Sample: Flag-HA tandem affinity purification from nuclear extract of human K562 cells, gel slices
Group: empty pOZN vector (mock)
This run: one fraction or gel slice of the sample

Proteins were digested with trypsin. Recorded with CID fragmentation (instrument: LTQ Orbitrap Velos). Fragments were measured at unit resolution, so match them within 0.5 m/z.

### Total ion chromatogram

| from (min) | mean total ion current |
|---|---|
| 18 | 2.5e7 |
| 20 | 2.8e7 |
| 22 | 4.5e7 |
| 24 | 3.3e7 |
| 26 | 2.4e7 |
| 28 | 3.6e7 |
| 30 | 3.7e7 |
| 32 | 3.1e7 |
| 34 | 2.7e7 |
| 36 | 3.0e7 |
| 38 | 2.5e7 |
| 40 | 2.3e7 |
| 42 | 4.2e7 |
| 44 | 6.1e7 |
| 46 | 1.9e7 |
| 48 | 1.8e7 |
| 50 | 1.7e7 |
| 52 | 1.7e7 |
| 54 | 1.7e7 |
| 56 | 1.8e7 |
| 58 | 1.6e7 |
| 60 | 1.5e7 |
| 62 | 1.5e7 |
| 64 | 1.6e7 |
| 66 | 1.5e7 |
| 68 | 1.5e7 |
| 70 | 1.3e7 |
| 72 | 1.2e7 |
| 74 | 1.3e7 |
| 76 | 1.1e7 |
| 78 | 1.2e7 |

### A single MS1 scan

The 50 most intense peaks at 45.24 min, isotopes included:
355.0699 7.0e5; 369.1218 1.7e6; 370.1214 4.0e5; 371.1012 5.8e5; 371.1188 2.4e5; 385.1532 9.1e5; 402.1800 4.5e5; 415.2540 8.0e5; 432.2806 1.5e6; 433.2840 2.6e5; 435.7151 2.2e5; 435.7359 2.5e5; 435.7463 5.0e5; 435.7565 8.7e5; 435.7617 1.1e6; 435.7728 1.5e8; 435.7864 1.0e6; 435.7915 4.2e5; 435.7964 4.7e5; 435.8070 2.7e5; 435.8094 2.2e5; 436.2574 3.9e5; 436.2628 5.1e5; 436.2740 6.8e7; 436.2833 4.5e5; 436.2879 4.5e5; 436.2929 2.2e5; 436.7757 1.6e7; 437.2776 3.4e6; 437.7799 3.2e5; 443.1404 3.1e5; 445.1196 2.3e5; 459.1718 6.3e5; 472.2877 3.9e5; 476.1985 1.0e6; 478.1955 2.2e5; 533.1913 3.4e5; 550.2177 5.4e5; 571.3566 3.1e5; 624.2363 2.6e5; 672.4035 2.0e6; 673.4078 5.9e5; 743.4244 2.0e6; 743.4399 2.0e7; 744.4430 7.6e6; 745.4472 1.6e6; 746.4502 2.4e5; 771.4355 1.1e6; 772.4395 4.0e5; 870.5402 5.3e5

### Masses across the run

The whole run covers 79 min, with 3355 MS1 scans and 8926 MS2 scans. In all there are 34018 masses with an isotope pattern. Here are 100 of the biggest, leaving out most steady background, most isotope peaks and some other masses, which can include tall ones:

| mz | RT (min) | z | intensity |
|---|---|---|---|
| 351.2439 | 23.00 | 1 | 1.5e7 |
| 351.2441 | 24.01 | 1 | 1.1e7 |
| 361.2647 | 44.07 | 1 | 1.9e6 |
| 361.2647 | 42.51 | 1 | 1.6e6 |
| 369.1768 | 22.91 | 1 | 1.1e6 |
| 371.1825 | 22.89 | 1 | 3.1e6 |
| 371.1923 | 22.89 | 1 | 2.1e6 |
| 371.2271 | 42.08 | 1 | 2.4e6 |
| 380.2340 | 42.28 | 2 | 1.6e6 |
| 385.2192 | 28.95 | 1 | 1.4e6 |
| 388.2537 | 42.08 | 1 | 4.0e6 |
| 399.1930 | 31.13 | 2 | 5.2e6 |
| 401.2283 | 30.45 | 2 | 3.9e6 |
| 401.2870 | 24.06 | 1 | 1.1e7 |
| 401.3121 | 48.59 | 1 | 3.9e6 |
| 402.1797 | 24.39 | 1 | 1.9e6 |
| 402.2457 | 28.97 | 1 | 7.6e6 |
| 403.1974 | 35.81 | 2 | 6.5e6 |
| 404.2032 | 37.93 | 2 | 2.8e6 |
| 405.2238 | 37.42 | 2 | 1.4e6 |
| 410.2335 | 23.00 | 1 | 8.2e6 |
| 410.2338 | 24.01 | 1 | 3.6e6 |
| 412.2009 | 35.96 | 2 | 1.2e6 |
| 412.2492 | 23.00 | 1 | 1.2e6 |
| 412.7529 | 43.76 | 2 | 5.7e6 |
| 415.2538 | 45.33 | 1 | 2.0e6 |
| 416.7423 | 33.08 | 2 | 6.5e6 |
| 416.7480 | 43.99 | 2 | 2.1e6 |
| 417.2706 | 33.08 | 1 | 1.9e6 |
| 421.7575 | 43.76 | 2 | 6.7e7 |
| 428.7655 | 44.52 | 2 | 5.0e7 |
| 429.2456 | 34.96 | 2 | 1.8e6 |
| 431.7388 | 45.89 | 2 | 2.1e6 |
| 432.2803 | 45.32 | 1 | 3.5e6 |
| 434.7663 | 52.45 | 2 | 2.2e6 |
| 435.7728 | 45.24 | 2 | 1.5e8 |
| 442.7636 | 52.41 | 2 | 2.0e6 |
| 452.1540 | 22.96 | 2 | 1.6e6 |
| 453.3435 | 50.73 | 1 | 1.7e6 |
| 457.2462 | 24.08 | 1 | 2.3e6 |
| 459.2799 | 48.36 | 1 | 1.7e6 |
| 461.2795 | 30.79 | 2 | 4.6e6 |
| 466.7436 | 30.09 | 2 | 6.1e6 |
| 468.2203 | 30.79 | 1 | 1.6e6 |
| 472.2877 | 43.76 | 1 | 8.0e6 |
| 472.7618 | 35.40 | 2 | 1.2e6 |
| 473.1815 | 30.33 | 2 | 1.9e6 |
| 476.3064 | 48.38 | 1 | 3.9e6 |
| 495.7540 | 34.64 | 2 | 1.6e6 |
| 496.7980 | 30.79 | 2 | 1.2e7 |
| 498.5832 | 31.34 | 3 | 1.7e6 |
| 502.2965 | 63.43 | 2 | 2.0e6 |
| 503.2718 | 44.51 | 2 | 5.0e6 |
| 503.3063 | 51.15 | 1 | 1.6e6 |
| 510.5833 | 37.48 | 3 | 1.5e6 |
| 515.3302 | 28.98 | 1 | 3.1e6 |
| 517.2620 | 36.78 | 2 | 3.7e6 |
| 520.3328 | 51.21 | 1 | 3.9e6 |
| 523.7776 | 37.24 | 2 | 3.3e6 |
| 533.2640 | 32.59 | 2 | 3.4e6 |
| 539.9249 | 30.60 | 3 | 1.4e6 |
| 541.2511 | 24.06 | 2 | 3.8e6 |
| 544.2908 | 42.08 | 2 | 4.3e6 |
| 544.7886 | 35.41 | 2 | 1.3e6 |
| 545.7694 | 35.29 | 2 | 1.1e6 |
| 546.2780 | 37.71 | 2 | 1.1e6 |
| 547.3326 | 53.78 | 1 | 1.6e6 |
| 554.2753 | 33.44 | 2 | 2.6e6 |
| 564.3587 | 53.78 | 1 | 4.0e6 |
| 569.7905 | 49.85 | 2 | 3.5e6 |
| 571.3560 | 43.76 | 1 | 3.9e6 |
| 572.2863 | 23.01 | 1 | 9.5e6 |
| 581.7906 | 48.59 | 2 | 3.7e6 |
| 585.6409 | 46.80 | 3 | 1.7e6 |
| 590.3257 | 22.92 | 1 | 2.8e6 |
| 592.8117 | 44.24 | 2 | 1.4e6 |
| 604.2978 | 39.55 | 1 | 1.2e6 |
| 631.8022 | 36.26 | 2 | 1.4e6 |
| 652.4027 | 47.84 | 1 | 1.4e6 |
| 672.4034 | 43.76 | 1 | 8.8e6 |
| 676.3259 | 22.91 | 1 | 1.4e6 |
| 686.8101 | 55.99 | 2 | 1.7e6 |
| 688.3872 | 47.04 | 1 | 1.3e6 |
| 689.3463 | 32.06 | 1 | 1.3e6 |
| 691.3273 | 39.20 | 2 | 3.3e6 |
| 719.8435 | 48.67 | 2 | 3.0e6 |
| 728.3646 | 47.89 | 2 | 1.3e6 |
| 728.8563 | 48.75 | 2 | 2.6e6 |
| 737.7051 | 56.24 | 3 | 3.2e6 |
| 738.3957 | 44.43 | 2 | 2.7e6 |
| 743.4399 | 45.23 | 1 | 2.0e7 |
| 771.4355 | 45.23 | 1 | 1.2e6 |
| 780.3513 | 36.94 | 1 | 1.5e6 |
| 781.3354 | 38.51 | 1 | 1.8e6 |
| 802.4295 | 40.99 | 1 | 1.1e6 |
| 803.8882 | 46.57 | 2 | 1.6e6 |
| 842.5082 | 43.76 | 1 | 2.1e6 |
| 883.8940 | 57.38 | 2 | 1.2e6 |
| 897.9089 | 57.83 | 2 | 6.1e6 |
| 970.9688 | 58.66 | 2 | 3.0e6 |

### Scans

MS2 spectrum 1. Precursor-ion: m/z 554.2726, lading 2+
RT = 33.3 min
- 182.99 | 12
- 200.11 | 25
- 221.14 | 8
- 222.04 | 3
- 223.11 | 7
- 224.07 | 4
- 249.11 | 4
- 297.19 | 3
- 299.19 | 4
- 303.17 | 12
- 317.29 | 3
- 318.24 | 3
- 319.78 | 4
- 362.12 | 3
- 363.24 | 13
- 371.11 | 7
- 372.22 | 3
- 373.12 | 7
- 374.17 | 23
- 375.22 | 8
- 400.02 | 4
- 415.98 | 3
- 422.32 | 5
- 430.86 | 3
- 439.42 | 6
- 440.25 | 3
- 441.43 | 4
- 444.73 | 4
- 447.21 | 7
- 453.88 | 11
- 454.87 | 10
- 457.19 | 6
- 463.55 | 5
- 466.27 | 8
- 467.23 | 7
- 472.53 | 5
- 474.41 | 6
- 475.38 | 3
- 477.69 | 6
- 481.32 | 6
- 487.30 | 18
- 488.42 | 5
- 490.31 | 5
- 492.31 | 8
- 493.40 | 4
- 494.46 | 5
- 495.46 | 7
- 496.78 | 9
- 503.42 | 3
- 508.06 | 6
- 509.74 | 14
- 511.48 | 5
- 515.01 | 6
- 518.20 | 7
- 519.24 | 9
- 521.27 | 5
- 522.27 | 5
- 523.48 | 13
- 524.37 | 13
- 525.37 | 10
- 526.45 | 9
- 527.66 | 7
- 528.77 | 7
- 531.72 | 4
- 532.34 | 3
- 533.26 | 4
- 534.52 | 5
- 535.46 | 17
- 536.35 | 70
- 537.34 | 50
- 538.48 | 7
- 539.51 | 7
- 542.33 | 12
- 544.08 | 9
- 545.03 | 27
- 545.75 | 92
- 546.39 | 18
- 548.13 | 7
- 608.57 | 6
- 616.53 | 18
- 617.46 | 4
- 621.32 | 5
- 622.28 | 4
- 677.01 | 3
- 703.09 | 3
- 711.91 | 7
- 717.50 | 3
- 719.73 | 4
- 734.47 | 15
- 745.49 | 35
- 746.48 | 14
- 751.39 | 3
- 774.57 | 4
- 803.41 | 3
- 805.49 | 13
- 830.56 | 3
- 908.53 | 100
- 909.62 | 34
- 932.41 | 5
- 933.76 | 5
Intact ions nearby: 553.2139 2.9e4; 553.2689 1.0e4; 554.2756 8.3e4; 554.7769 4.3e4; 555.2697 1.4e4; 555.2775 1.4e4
Peptide call: AQYEEIAQR
Match confidence: 0.99
Marked peaks:
  303.17 y2
  374.17 y3
  487.30 y4
  616.53 y5
  745.49 y6
  908.53 y7
  200.11 b2
  363.24 b3
  492.31 b4
  621.32 b5
  734.47 b6
  805.49 b7
  182.99 b2-17
  545.75 precursor-18^2
  375.22 y3+i
  488.42 y4+i
  617.46 y5+i
  746.48 y6+i
  909.62 y7+i

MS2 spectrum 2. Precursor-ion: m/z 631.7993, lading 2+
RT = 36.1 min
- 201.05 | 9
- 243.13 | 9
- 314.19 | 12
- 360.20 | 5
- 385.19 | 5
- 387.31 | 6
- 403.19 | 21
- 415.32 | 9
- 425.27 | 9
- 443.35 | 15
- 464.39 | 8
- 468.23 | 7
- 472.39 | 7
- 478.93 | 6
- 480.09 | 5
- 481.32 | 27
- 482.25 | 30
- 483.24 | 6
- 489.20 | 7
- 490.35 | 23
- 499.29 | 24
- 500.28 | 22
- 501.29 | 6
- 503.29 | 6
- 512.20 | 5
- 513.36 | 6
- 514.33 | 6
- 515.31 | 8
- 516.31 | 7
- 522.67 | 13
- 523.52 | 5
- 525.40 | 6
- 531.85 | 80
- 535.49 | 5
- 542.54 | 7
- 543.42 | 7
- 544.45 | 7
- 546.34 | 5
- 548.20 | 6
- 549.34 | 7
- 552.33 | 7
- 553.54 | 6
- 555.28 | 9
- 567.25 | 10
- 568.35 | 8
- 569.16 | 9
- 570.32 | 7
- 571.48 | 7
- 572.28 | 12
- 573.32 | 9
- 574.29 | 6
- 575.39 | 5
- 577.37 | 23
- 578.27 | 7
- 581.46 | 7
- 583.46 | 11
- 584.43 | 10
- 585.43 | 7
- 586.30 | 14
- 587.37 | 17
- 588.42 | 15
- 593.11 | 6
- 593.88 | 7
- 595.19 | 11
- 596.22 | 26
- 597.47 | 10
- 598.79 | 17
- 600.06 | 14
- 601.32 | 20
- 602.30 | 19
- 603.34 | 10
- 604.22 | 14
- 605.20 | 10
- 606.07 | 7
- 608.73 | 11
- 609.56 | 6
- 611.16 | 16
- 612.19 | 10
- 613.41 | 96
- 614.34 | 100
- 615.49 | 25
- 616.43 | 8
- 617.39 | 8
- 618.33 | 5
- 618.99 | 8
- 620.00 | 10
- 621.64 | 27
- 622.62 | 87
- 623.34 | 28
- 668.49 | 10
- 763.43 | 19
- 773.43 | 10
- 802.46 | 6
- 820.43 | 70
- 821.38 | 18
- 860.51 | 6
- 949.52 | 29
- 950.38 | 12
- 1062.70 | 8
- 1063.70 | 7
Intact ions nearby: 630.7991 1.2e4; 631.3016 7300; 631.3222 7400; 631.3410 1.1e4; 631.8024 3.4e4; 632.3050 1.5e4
Peptide call: SLLEGEGSSGGGGR
Match confidence: 0.99
Marked peaks:
  403.19 y5
  490.35 y6
  577.37 y7
  763.43 y9
  820.43 y10
  949.52 y11
  1062.70 y12
  531.85 y12^2
  314.19 b3
  443.35 b4
  773.43 b8
  860.51 b9
  385.19 y5-18
  617.39 y8-17
  802.46 y10-18
  425.27 b4-18
  482.25 b5-18
  668.49 b7-18
  415.32 a4
  601.32 a6
  622.62 precursor-18^2
  483.24 b5-18+i
  578.27 y7+i
  821.38 y10+i
  950.38 y11+i
  1063.70 y12+i

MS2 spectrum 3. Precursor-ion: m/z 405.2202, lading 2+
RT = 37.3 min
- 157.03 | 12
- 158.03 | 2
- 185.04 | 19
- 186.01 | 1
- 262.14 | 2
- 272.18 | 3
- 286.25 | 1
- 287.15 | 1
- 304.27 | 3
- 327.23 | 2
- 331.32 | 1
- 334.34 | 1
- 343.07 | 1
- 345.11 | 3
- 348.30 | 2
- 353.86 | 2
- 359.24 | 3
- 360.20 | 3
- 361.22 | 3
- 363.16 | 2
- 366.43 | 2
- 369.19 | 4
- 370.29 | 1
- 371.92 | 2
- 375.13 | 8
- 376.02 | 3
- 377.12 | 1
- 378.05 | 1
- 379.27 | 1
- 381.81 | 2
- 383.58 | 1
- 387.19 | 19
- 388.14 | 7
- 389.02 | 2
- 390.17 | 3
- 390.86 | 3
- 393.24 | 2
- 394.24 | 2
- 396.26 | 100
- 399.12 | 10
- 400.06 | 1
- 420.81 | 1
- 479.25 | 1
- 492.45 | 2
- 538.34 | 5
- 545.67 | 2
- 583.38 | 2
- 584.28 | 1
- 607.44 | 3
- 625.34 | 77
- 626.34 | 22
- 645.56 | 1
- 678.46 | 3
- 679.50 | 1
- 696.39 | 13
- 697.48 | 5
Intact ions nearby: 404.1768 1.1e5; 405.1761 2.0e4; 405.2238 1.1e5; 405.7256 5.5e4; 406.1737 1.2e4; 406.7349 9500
Peptide call: LASYLDK
Match confidence: 0.95
Marked peaks:
  375.13 y3
  538.34 y4
  625.34 y5
  696.39 y6
  185.04 b2
  272.18 b3
  678.46 y6-18
  157.03 a2
  396.26 precursor-18^2
  626.34 y5+i
  679.50 y6-18+i
  697.48 y6+i

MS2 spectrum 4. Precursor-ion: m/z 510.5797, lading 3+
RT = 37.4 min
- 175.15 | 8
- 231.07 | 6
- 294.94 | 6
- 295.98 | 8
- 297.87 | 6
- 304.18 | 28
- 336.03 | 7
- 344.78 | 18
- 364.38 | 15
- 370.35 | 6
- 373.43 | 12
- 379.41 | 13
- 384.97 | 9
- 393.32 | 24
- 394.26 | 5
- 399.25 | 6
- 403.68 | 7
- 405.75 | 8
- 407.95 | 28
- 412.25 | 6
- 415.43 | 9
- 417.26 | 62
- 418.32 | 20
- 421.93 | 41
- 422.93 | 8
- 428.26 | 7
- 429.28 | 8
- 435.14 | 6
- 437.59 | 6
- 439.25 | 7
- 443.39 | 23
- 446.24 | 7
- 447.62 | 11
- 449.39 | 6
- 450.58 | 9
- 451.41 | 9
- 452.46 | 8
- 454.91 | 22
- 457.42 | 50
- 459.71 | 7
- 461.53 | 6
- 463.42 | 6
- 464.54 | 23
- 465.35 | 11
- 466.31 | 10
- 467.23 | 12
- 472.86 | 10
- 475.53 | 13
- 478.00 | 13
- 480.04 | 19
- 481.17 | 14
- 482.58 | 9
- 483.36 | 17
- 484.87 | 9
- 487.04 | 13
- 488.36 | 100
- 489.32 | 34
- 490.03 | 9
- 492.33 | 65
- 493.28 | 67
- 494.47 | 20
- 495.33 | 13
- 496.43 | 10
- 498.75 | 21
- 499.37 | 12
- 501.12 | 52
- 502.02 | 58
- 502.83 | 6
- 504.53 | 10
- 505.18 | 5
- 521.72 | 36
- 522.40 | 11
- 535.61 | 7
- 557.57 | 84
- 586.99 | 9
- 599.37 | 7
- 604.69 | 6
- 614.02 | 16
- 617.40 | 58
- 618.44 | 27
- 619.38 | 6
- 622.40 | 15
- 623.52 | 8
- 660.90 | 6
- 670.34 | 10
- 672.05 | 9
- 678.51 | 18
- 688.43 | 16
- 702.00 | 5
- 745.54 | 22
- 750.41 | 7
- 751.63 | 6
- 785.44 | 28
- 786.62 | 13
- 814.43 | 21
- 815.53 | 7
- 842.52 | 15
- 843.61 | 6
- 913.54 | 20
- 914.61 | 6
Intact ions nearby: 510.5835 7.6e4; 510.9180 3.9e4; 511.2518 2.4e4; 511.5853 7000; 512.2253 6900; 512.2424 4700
Peptide call: VGGHAAEYGAEALER
Match confidence: 0.65
Marked peaks:
  175.15 y1
  304.18 y2
  417.26 y3
  488.36 y4
  617.40 y5
  688.43 y6
  373.43 y7^2
  454.91 y8^2
  493.28 b6
  622.40 b7
  785.44 b8
  393.32 b8^2
  842.52 b9
  421.93 b9^2
  913.54 b10
  457.42 b10^2
  521.72 b11^2
  557.57 b12^2
  614.02 b13^2
  399.25 y3-18
  599.37 y5-18
  678.51 b14^2 or y13-18^2
  418.32 y3+i
  489.32 y4+i
  494.47 b6+i
  618.44 y5+i
  623.52 b7+i
  786.62 b8+i
  843.61 b9+i
  914.61 b10+i

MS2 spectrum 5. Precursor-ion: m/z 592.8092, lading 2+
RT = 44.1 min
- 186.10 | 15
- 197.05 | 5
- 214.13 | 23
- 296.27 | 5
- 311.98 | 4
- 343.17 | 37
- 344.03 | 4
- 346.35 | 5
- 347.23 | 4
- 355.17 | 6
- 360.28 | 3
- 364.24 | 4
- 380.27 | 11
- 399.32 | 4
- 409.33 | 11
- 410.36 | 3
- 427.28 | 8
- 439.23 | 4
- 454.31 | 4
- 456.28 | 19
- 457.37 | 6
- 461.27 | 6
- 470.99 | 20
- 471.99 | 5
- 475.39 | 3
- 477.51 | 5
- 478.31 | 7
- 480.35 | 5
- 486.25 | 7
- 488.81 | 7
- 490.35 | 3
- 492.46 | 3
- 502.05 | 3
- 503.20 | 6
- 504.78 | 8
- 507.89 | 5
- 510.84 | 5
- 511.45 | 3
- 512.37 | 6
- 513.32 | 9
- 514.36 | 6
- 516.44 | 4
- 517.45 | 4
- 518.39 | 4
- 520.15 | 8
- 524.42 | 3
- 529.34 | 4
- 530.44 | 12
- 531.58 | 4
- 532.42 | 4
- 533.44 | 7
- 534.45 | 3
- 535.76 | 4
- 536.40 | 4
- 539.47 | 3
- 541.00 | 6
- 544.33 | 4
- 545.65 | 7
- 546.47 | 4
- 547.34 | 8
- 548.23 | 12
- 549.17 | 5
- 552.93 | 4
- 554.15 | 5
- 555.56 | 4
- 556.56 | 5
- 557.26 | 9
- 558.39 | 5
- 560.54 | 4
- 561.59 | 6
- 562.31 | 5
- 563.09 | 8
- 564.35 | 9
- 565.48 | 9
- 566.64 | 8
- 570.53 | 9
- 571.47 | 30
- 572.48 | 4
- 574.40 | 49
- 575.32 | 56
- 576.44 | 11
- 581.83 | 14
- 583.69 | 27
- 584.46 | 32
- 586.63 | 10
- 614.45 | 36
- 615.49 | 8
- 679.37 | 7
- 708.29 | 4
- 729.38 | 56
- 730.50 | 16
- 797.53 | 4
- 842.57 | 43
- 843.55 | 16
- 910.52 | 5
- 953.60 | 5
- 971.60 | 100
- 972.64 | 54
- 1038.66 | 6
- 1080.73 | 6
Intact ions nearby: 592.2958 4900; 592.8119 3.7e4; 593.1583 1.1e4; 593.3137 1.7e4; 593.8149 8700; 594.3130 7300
Peptide call: NVEIDPEIQK
Match confidence: 0.90
Alternative assignments: NVELDPEIQK (0.10)
Mass alone cannot separate the I and L versions.
Marked peaks, taking the likeliest candidate:
  517.45 y4
  614.45 y5
  729.38 y6
  842.57 y7
  971.60 y8
  214.13 b2
  343.17 b3
  456.28 b4
  571.47 b5
  797.53 b7
  910.52 b8
  1038.66 b9
  953.60 y8-18
  197.05 b2-17
  439.23 b4-17
  186.10 a2
  583.69 precursor-18^2
  457.37 b4+i
  572.48 b5+i
  615.49 y5+i
  730.50 y6+i
  843.55 y7+i
  972.64 y8+i

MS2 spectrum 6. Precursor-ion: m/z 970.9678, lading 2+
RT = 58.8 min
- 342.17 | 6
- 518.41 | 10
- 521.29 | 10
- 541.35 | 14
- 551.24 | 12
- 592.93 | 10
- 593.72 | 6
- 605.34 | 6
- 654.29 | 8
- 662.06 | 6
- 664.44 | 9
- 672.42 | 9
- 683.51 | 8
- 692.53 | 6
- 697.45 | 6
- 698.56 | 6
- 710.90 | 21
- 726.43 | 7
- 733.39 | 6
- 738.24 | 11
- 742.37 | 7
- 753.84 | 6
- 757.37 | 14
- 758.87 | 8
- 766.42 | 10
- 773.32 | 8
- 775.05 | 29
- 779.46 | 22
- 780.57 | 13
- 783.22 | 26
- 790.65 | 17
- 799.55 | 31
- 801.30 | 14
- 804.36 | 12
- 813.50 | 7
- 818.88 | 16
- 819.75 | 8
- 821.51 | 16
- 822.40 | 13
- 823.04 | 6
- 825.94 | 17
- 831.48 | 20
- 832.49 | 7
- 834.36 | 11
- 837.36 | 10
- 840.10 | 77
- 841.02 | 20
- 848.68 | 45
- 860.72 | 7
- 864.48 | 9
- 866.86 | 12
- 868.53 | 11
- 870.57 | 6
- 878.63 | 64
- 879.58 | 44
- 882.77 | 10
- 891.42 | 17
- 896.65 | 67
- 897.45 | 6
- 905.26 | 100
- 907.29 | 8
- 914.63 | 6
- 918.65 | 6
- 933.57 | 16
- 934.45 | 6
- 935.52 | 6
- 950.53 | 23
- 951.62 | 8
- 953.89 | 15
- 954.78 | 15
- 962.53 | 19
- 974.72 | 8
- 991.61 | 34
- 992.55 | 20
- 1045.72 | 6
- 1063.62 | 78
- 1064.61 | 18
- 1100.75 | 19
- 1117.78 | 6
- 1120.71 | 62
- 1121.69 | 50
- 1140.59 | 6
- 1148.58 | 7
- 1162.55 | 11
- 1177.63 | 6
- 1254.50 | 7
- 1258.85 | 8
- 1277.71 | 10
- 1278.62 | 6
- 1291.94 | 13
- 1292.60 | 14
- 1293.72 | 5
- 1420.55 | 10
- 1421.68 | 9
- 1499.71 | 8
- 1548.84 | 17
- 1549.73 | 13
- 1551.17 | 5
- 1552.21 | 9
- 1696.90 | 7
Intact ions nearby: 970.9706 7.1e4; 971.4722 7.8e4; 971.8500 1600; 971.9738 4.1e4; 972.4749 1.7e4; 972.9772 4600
Peptide call: LGEHNIDVLEGNEQFIN
Match confidence: 0.99
Marked peaks:
  521.29 y4
  821.51 y7
  950.53 y8
  1063.62 y9
  1162.55 y10
  1277.71 y11
  914.63 y16^2
  551.24 b5
  664.44 b6
  779.46 b7
  878.63 b8
  991.61 b9
  1120.71 b10
  1177.63 b11
  710.90 b13^2
  1548.84 b14
  775.05 b14^2
  848.68 b15^2
  905.26 b16^2
  804.36 y7-17
  1045.72 y9-18
  780.57 b7+i
  879.58 b8+i
  951.62 y8+i
  992.55 b9+i
  1064.61 y9+i
  1121.69 b10+i
  1278.62 y11+i
  1549.73 b14+i

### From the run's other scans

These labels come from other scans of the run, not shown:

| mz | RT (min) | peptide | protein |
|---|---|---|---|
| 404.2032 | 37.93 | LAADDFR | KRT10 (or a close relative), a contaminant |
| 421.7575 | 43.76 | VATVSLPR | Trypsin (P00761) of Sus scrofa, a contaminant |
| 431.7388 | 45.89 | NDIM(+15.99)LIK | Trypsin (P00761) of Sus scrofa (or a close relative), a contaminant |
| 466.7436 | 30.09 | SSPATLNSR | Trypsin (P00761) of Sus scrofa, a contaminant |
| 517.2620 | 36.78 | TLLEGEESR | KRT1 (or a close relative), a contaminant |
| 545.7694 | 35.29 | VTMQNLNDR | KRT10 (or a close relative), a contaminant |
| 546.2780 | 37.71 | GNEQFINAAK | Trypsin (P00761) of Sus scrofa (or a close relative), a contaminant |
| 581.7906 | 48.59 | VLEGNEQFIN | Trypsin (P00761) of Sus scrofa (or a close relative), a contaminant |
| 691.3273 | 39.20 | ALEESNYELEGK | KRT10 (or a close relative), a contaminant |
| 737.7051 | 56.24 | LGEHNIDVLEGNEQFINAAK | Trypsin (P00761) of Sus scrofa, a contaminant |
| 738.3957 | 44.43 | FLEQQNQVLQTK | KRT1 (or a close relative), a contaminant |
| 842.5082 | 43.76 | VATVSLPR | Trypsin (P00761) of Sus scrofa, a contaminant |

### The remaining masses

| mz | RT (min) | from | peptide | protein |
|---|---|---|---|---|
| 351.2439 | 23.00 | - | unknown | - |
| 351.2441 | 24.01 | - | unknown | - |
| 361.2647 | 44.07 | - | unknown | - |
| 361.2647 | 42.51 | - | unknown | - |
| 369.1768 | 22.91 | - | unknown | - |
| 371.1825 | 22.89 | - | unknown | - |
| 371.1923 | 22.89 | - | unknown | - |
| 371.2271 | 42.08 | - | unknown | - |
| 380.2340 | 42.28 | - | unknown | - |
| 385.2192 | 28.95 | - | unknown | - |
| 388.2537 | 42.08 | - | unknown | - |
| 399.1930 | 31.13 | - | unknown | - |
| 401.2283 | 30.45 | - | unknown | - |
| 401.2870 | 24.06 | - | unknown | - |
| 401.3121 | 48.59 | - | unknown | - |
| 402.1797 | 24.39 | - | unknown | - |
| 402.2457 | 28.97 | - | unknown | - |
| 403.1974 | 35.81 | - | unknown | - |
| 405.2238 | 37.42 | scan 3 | LASYLDK | KRT9 (or a close relative), a contaminant |
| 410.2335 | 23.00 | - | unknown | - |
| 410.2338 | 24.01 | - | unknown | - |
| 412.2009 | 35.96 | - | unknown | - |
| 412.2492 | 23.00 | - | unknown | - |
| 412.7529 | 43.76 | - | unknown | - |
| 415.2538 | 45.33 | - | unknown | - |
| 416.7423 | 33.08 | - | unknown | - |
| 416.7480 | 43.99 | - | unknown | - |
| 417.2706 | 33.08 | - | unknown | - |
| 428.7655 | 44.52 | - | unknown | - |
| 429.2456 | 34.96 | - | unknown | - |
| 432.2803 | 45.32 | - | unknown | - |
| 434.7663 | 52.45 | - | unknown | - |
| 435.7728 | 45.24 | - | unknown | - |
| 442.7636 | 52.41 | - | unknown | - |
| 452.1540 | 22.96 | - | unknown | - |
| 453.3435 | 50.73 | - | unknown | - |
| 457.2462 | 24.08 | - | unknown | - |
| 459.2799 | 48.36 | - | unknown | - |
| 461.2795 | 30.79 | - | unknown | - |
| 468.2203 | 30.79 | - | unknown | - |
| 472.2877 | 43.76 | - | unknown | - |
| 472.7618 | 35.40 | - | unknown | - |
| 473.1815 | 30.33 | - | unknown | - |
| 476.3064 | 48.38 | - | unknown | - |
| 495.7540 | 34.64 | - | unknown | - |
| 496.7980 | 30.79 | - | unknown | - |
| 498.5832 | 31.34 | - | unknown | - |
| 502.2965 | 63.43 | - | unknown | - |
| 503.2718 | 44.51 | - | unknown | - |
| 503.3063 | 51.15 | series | probably a PEG-type polymer or detergent, one of a series 44.026 Da apart in neutral mass | - |
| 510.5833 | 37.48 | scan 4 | VGGHAAEYGAEALER (uncertain) | HBA of Bos taurus (or a close relative), a contaminant, if the peptide is right |
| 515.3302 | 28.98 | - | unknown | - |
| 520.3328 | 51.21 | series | probably a PEG-type polymer or detergent, one of a series 44.026 Da apart in neutral mass | - |
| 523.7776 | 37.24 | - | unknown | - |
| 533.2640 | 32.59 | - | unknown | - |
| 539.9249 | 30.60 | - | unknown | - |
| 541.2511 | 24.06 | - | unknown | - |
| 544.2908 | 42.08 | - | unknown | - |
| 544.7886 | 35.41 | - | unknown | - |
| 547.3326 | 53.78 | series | probably a PEG-type polymer or detergent, one of a series 44.026 Da apart in neutral mass | - |
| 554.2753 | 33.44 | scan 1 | AQYEEIAQR | KRT2 (or a close relative), a contaminant |
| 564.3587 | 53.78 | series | probably a PEG-type polymer or detergent, one of a series 44.026 Da apart in neutral mass | - |
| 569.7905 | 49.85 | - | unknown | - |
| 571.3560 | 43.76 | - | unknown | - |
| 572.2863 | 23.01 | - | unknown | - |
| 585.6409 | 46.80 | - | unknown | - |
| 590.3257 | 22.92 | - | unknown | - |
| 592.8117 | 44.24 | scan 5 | NVEIDPEIQK | KRT1 (or a close relative), a contaminant |
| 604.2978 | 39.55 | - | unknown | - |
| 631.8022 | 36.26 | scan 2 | SLLEGEGSSGGGGR | KRT10 (or a close relative), a contaminant |
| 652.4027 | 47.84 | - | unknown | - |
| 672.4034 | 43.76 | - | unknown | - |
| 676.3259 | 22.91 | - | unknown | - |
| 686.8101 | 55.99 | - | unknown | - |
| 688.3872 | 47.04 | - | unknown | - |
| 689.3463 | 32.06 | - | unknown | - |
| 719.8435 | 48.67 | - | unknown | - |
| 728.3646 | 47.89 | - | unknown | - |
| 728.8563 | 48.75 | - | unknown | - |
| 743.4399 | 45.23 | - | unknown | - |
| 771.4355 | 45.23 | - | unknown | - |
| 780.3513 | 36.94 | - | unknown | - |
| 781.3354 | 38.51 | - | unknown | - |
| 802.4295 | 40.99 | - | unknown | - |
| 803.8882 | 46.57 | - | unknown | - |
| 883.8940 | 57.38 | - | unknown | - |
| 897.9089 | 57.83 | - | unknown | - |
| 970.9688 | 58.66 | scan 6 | LGEHNIDVLEGNEQFIN | Trypsin (P00761) of Sus scrofa, a contaminant |

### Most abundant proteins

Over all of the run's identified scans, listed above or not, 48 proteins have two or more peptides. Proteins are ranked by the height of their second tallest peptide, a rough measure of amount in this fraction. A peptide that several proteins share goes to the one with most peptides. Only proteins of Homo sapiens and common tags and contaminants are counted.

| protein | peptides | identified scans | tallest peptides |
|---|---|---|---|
| Trypsin (P00761, Sus scrofa), a common contaminant | 20 | 53 | 6.7e7 2.4e7 6.1e6 |
| Keratin, type II cytoskeletal 1 (KRT1, P04264), a common contaminant | 49 | 75 | 3.7e6 3.7e6 2.7e6 |
| Keratin, type I cytoskeletal 10 (KRT10, P13645), a common contaminant | 33 | 43 | 3.3e6 3.1e6 2.8e6 |
| Keratin, type I cytoskeletal 9 (KRT9, P35527), a common contaminant | 37 | 57 | 2.1e6 1.4e6 9.1e5 |
| Keratin, type I cytoskeletal 14 (KRT14, P02533), a common contaminant | 27 | 31 | 2.5e6 1.3e6 1.1e6 |
| Hemoglobin subunit alpha (HBA, P01966, Bos taurus), a common contaminant | 4 | 7 | 1.5e6 9.5e5 6.0e4 |
| Keratin, type II cytoskeletal 2 epidermal (KRT2, P35908), a common contaminant | 22 | 22 | 2.6e6 9.0e5 5.6e5 |
| Keratin, type II cytoskeletal 6C (KRT6C, P48668) (or a close relative), a common contaminant | 21 | 27 | 1.0e6 7.6e5 4.4e5 |
| Keratin, type I cytoskeletal 16 (KRT16, P08779), a common contaminant | 16 | 22 | 5.9e5 4.3e5 3.1e5 |
| Keratin, type II cytoskeletal 5 (KRT5, P13647), a common contaminant | 13 | 17 | 7.1e5 4.1e5 4.0e5 |
| Immunoglobulin heavy constant alpha 1 (IGHA1, P01876) | 7 | 8 | 4.3e5 4.1e5 2.7e5 |
| Immunoglobulin kappa variable 2D-26 (IGKV2D-26, A0A0A0MRZ7) (or a close relative) | 3 | 4 | 4.8e5 2.3e5 8.4e4 |
| Albumin (ALB, P02769, Bos taurus), a common contaminant | 9 | 9 | 4.2e5 2.0e5 1.9e5 |
| Histone H1.3 (H1-3, P16402) (or a close relative) | 6 | 6 | 3.8e5 2.0e5 8.0e4 |
| Nucleophosmin (NPM1, P06748) | 3 | 3 | 2.4e5 1.6e5 6.1e4 |
| Hemoglobin fetal subunit beta (P02081, Bos taurus), a common contaminant | 6 | 6 | 2.5e5 1.3e5 6.0e4 |
| Actin, cytoplasmic 2 (ACTG1, P63261) (or a close relative) | 7 | 7 | 3.1e5 1.1e5 1.0e5 |
| Albumin (ALB, P02768) | 4 | 4 | 1.3e5 8.6e4 7.9e4 |
| Keratin, type II cytoskeletal 6A (KRT6A, P02538), a common contaminant | 2 | 3 | 3.4e5 7.8e4 |
| Antithrombin-III (SERPINC1, P41361, Bos taurus), a common contaminant | 7 | 8 | 8.5e4 6.0e4 5.7e4 |
| Keratin, type I cytoskeletal 17 (KRT17, Q04695), a common contaminant | 4 | 4 | 1.9e5 5.9e4 1.0e4 |
| Desmoplakin (DSP, P15924) | 7 | 7 | 5.7e4 5.3e4 3.3e4 |
| Polymeric immunoglobulin receptor (PIGR, P01833) | 7 | 7 | 2.5e5 5.2e4 3.1e4 |
| Histone H4 (H4C1, P62805) | 3 | 3 | 1.2e5 5.1e4 3.1e4 |
| Dermcidin (DCD, P81605), a common contaminant | 2 | 4 | 2.3e5 4.9e4 |
| Protein S100-A8 (S100A8, P05109) | 3 | 3 | 1.3e5 4.0e4 1.8e4 |
| Alpha-1-antiproteinase (SERPINA1, P34955, Bos taurus), a common contaminant | 3 | 3 | 5.4e4 3.6e4 5500 |
| Heat shock cognate 71 kDa protein (HSPA8, P11142) | 4 | 4 | 4.0e4 3.5e4 8800 |
| Haptoglobin (HP, P00738) | 2 | 2 | 2.9e4 2.7e4 |
| Scavenger receptor cysteine-rich domain-containing protein DMBT1 (DMBT1, Q9UGM3) | 2 | 2 | 1.8e5 2.7e4 |
| Immunoglobulin lambda constant 2 (IGLC2, P0DOY2) (or a close relative) | 2 | 2 | 2.7e5 2.5e4 |
| Immunoglobulin kappa constant (IGKC, P01834) (or a close relative) | 3 | 4 | 3.1e4 2.4e4 2.2e4 |
| Desmoglein-1 (DSG1, Q02413), a common contaminant | 6 | 6 | 2.0e4 1.8e4 1.0e4 |
| Immunoglobulin kappa variable 3-20 (IGKV3-20, P01619) | 2 | 2 | 1.9e4 1.8e4 |
| Protein S100-A9 (S100A9, P06702) | 2 | 2 | 5.4e4 1.8e4 |
| Nucleoplasmin-3 (NPM3, O75607) | 2 | 2 | 2.1e4 1.7e4 |
| Junction plakoglobin (JUP, P14923) | 2 | 2 | 4.7e4 1.6e4 |
| Lactotransferrin (LTF, P02788) | 3 | 3 | 3.2e4 1.4e4 0 |
| Plakophilin-1 (PKP1, Q13835) | 2 | 2 | 2.4e4 1.4e4 |
| Elongation factor 1-alpha 1 (EEF1A1, P68104) (or a close relative) | 2 | 2 | 1.3e5 1.3e4 |
| Serotransferrin (TF, Q29443, Bos taurus), a common contaminant | 2 | 2 | 1.9e4 1.1e4 |
| Keratin, type II cytoskeletal 78 (KRT78, Q8N1N4), a common contaminant | 2 | 2 | 1.9e4 9800 |
| Alpha-2-HS-glycoprotein (AHSG, P12763, Bos taurus), a common contaminant | 4 | 4 | 2.0e4 9500 8500 |
| Myeloperoxidase (MPO, P05164) | 2 | 2 | 1.2e4 7900 |
| Histone H2B type 3-B (H2BC26, Q8N257) (or a close relative) | 2 | 2 | 2.4e4 7800 |
| Alpha-S1-casein (CSN1S1, P02662, Bos taurus), a common contaminant | 2 | 2 | 8800 6200 |
| Alpha-2-macroglobulin (A2M, Q7SIH1, Bos taurus), a common contaminant | 2 | 2 | 6300 4100 |
| Apolipoprotein E (APOE, P02649) | 2 | 2 | 2.7e5 3000 |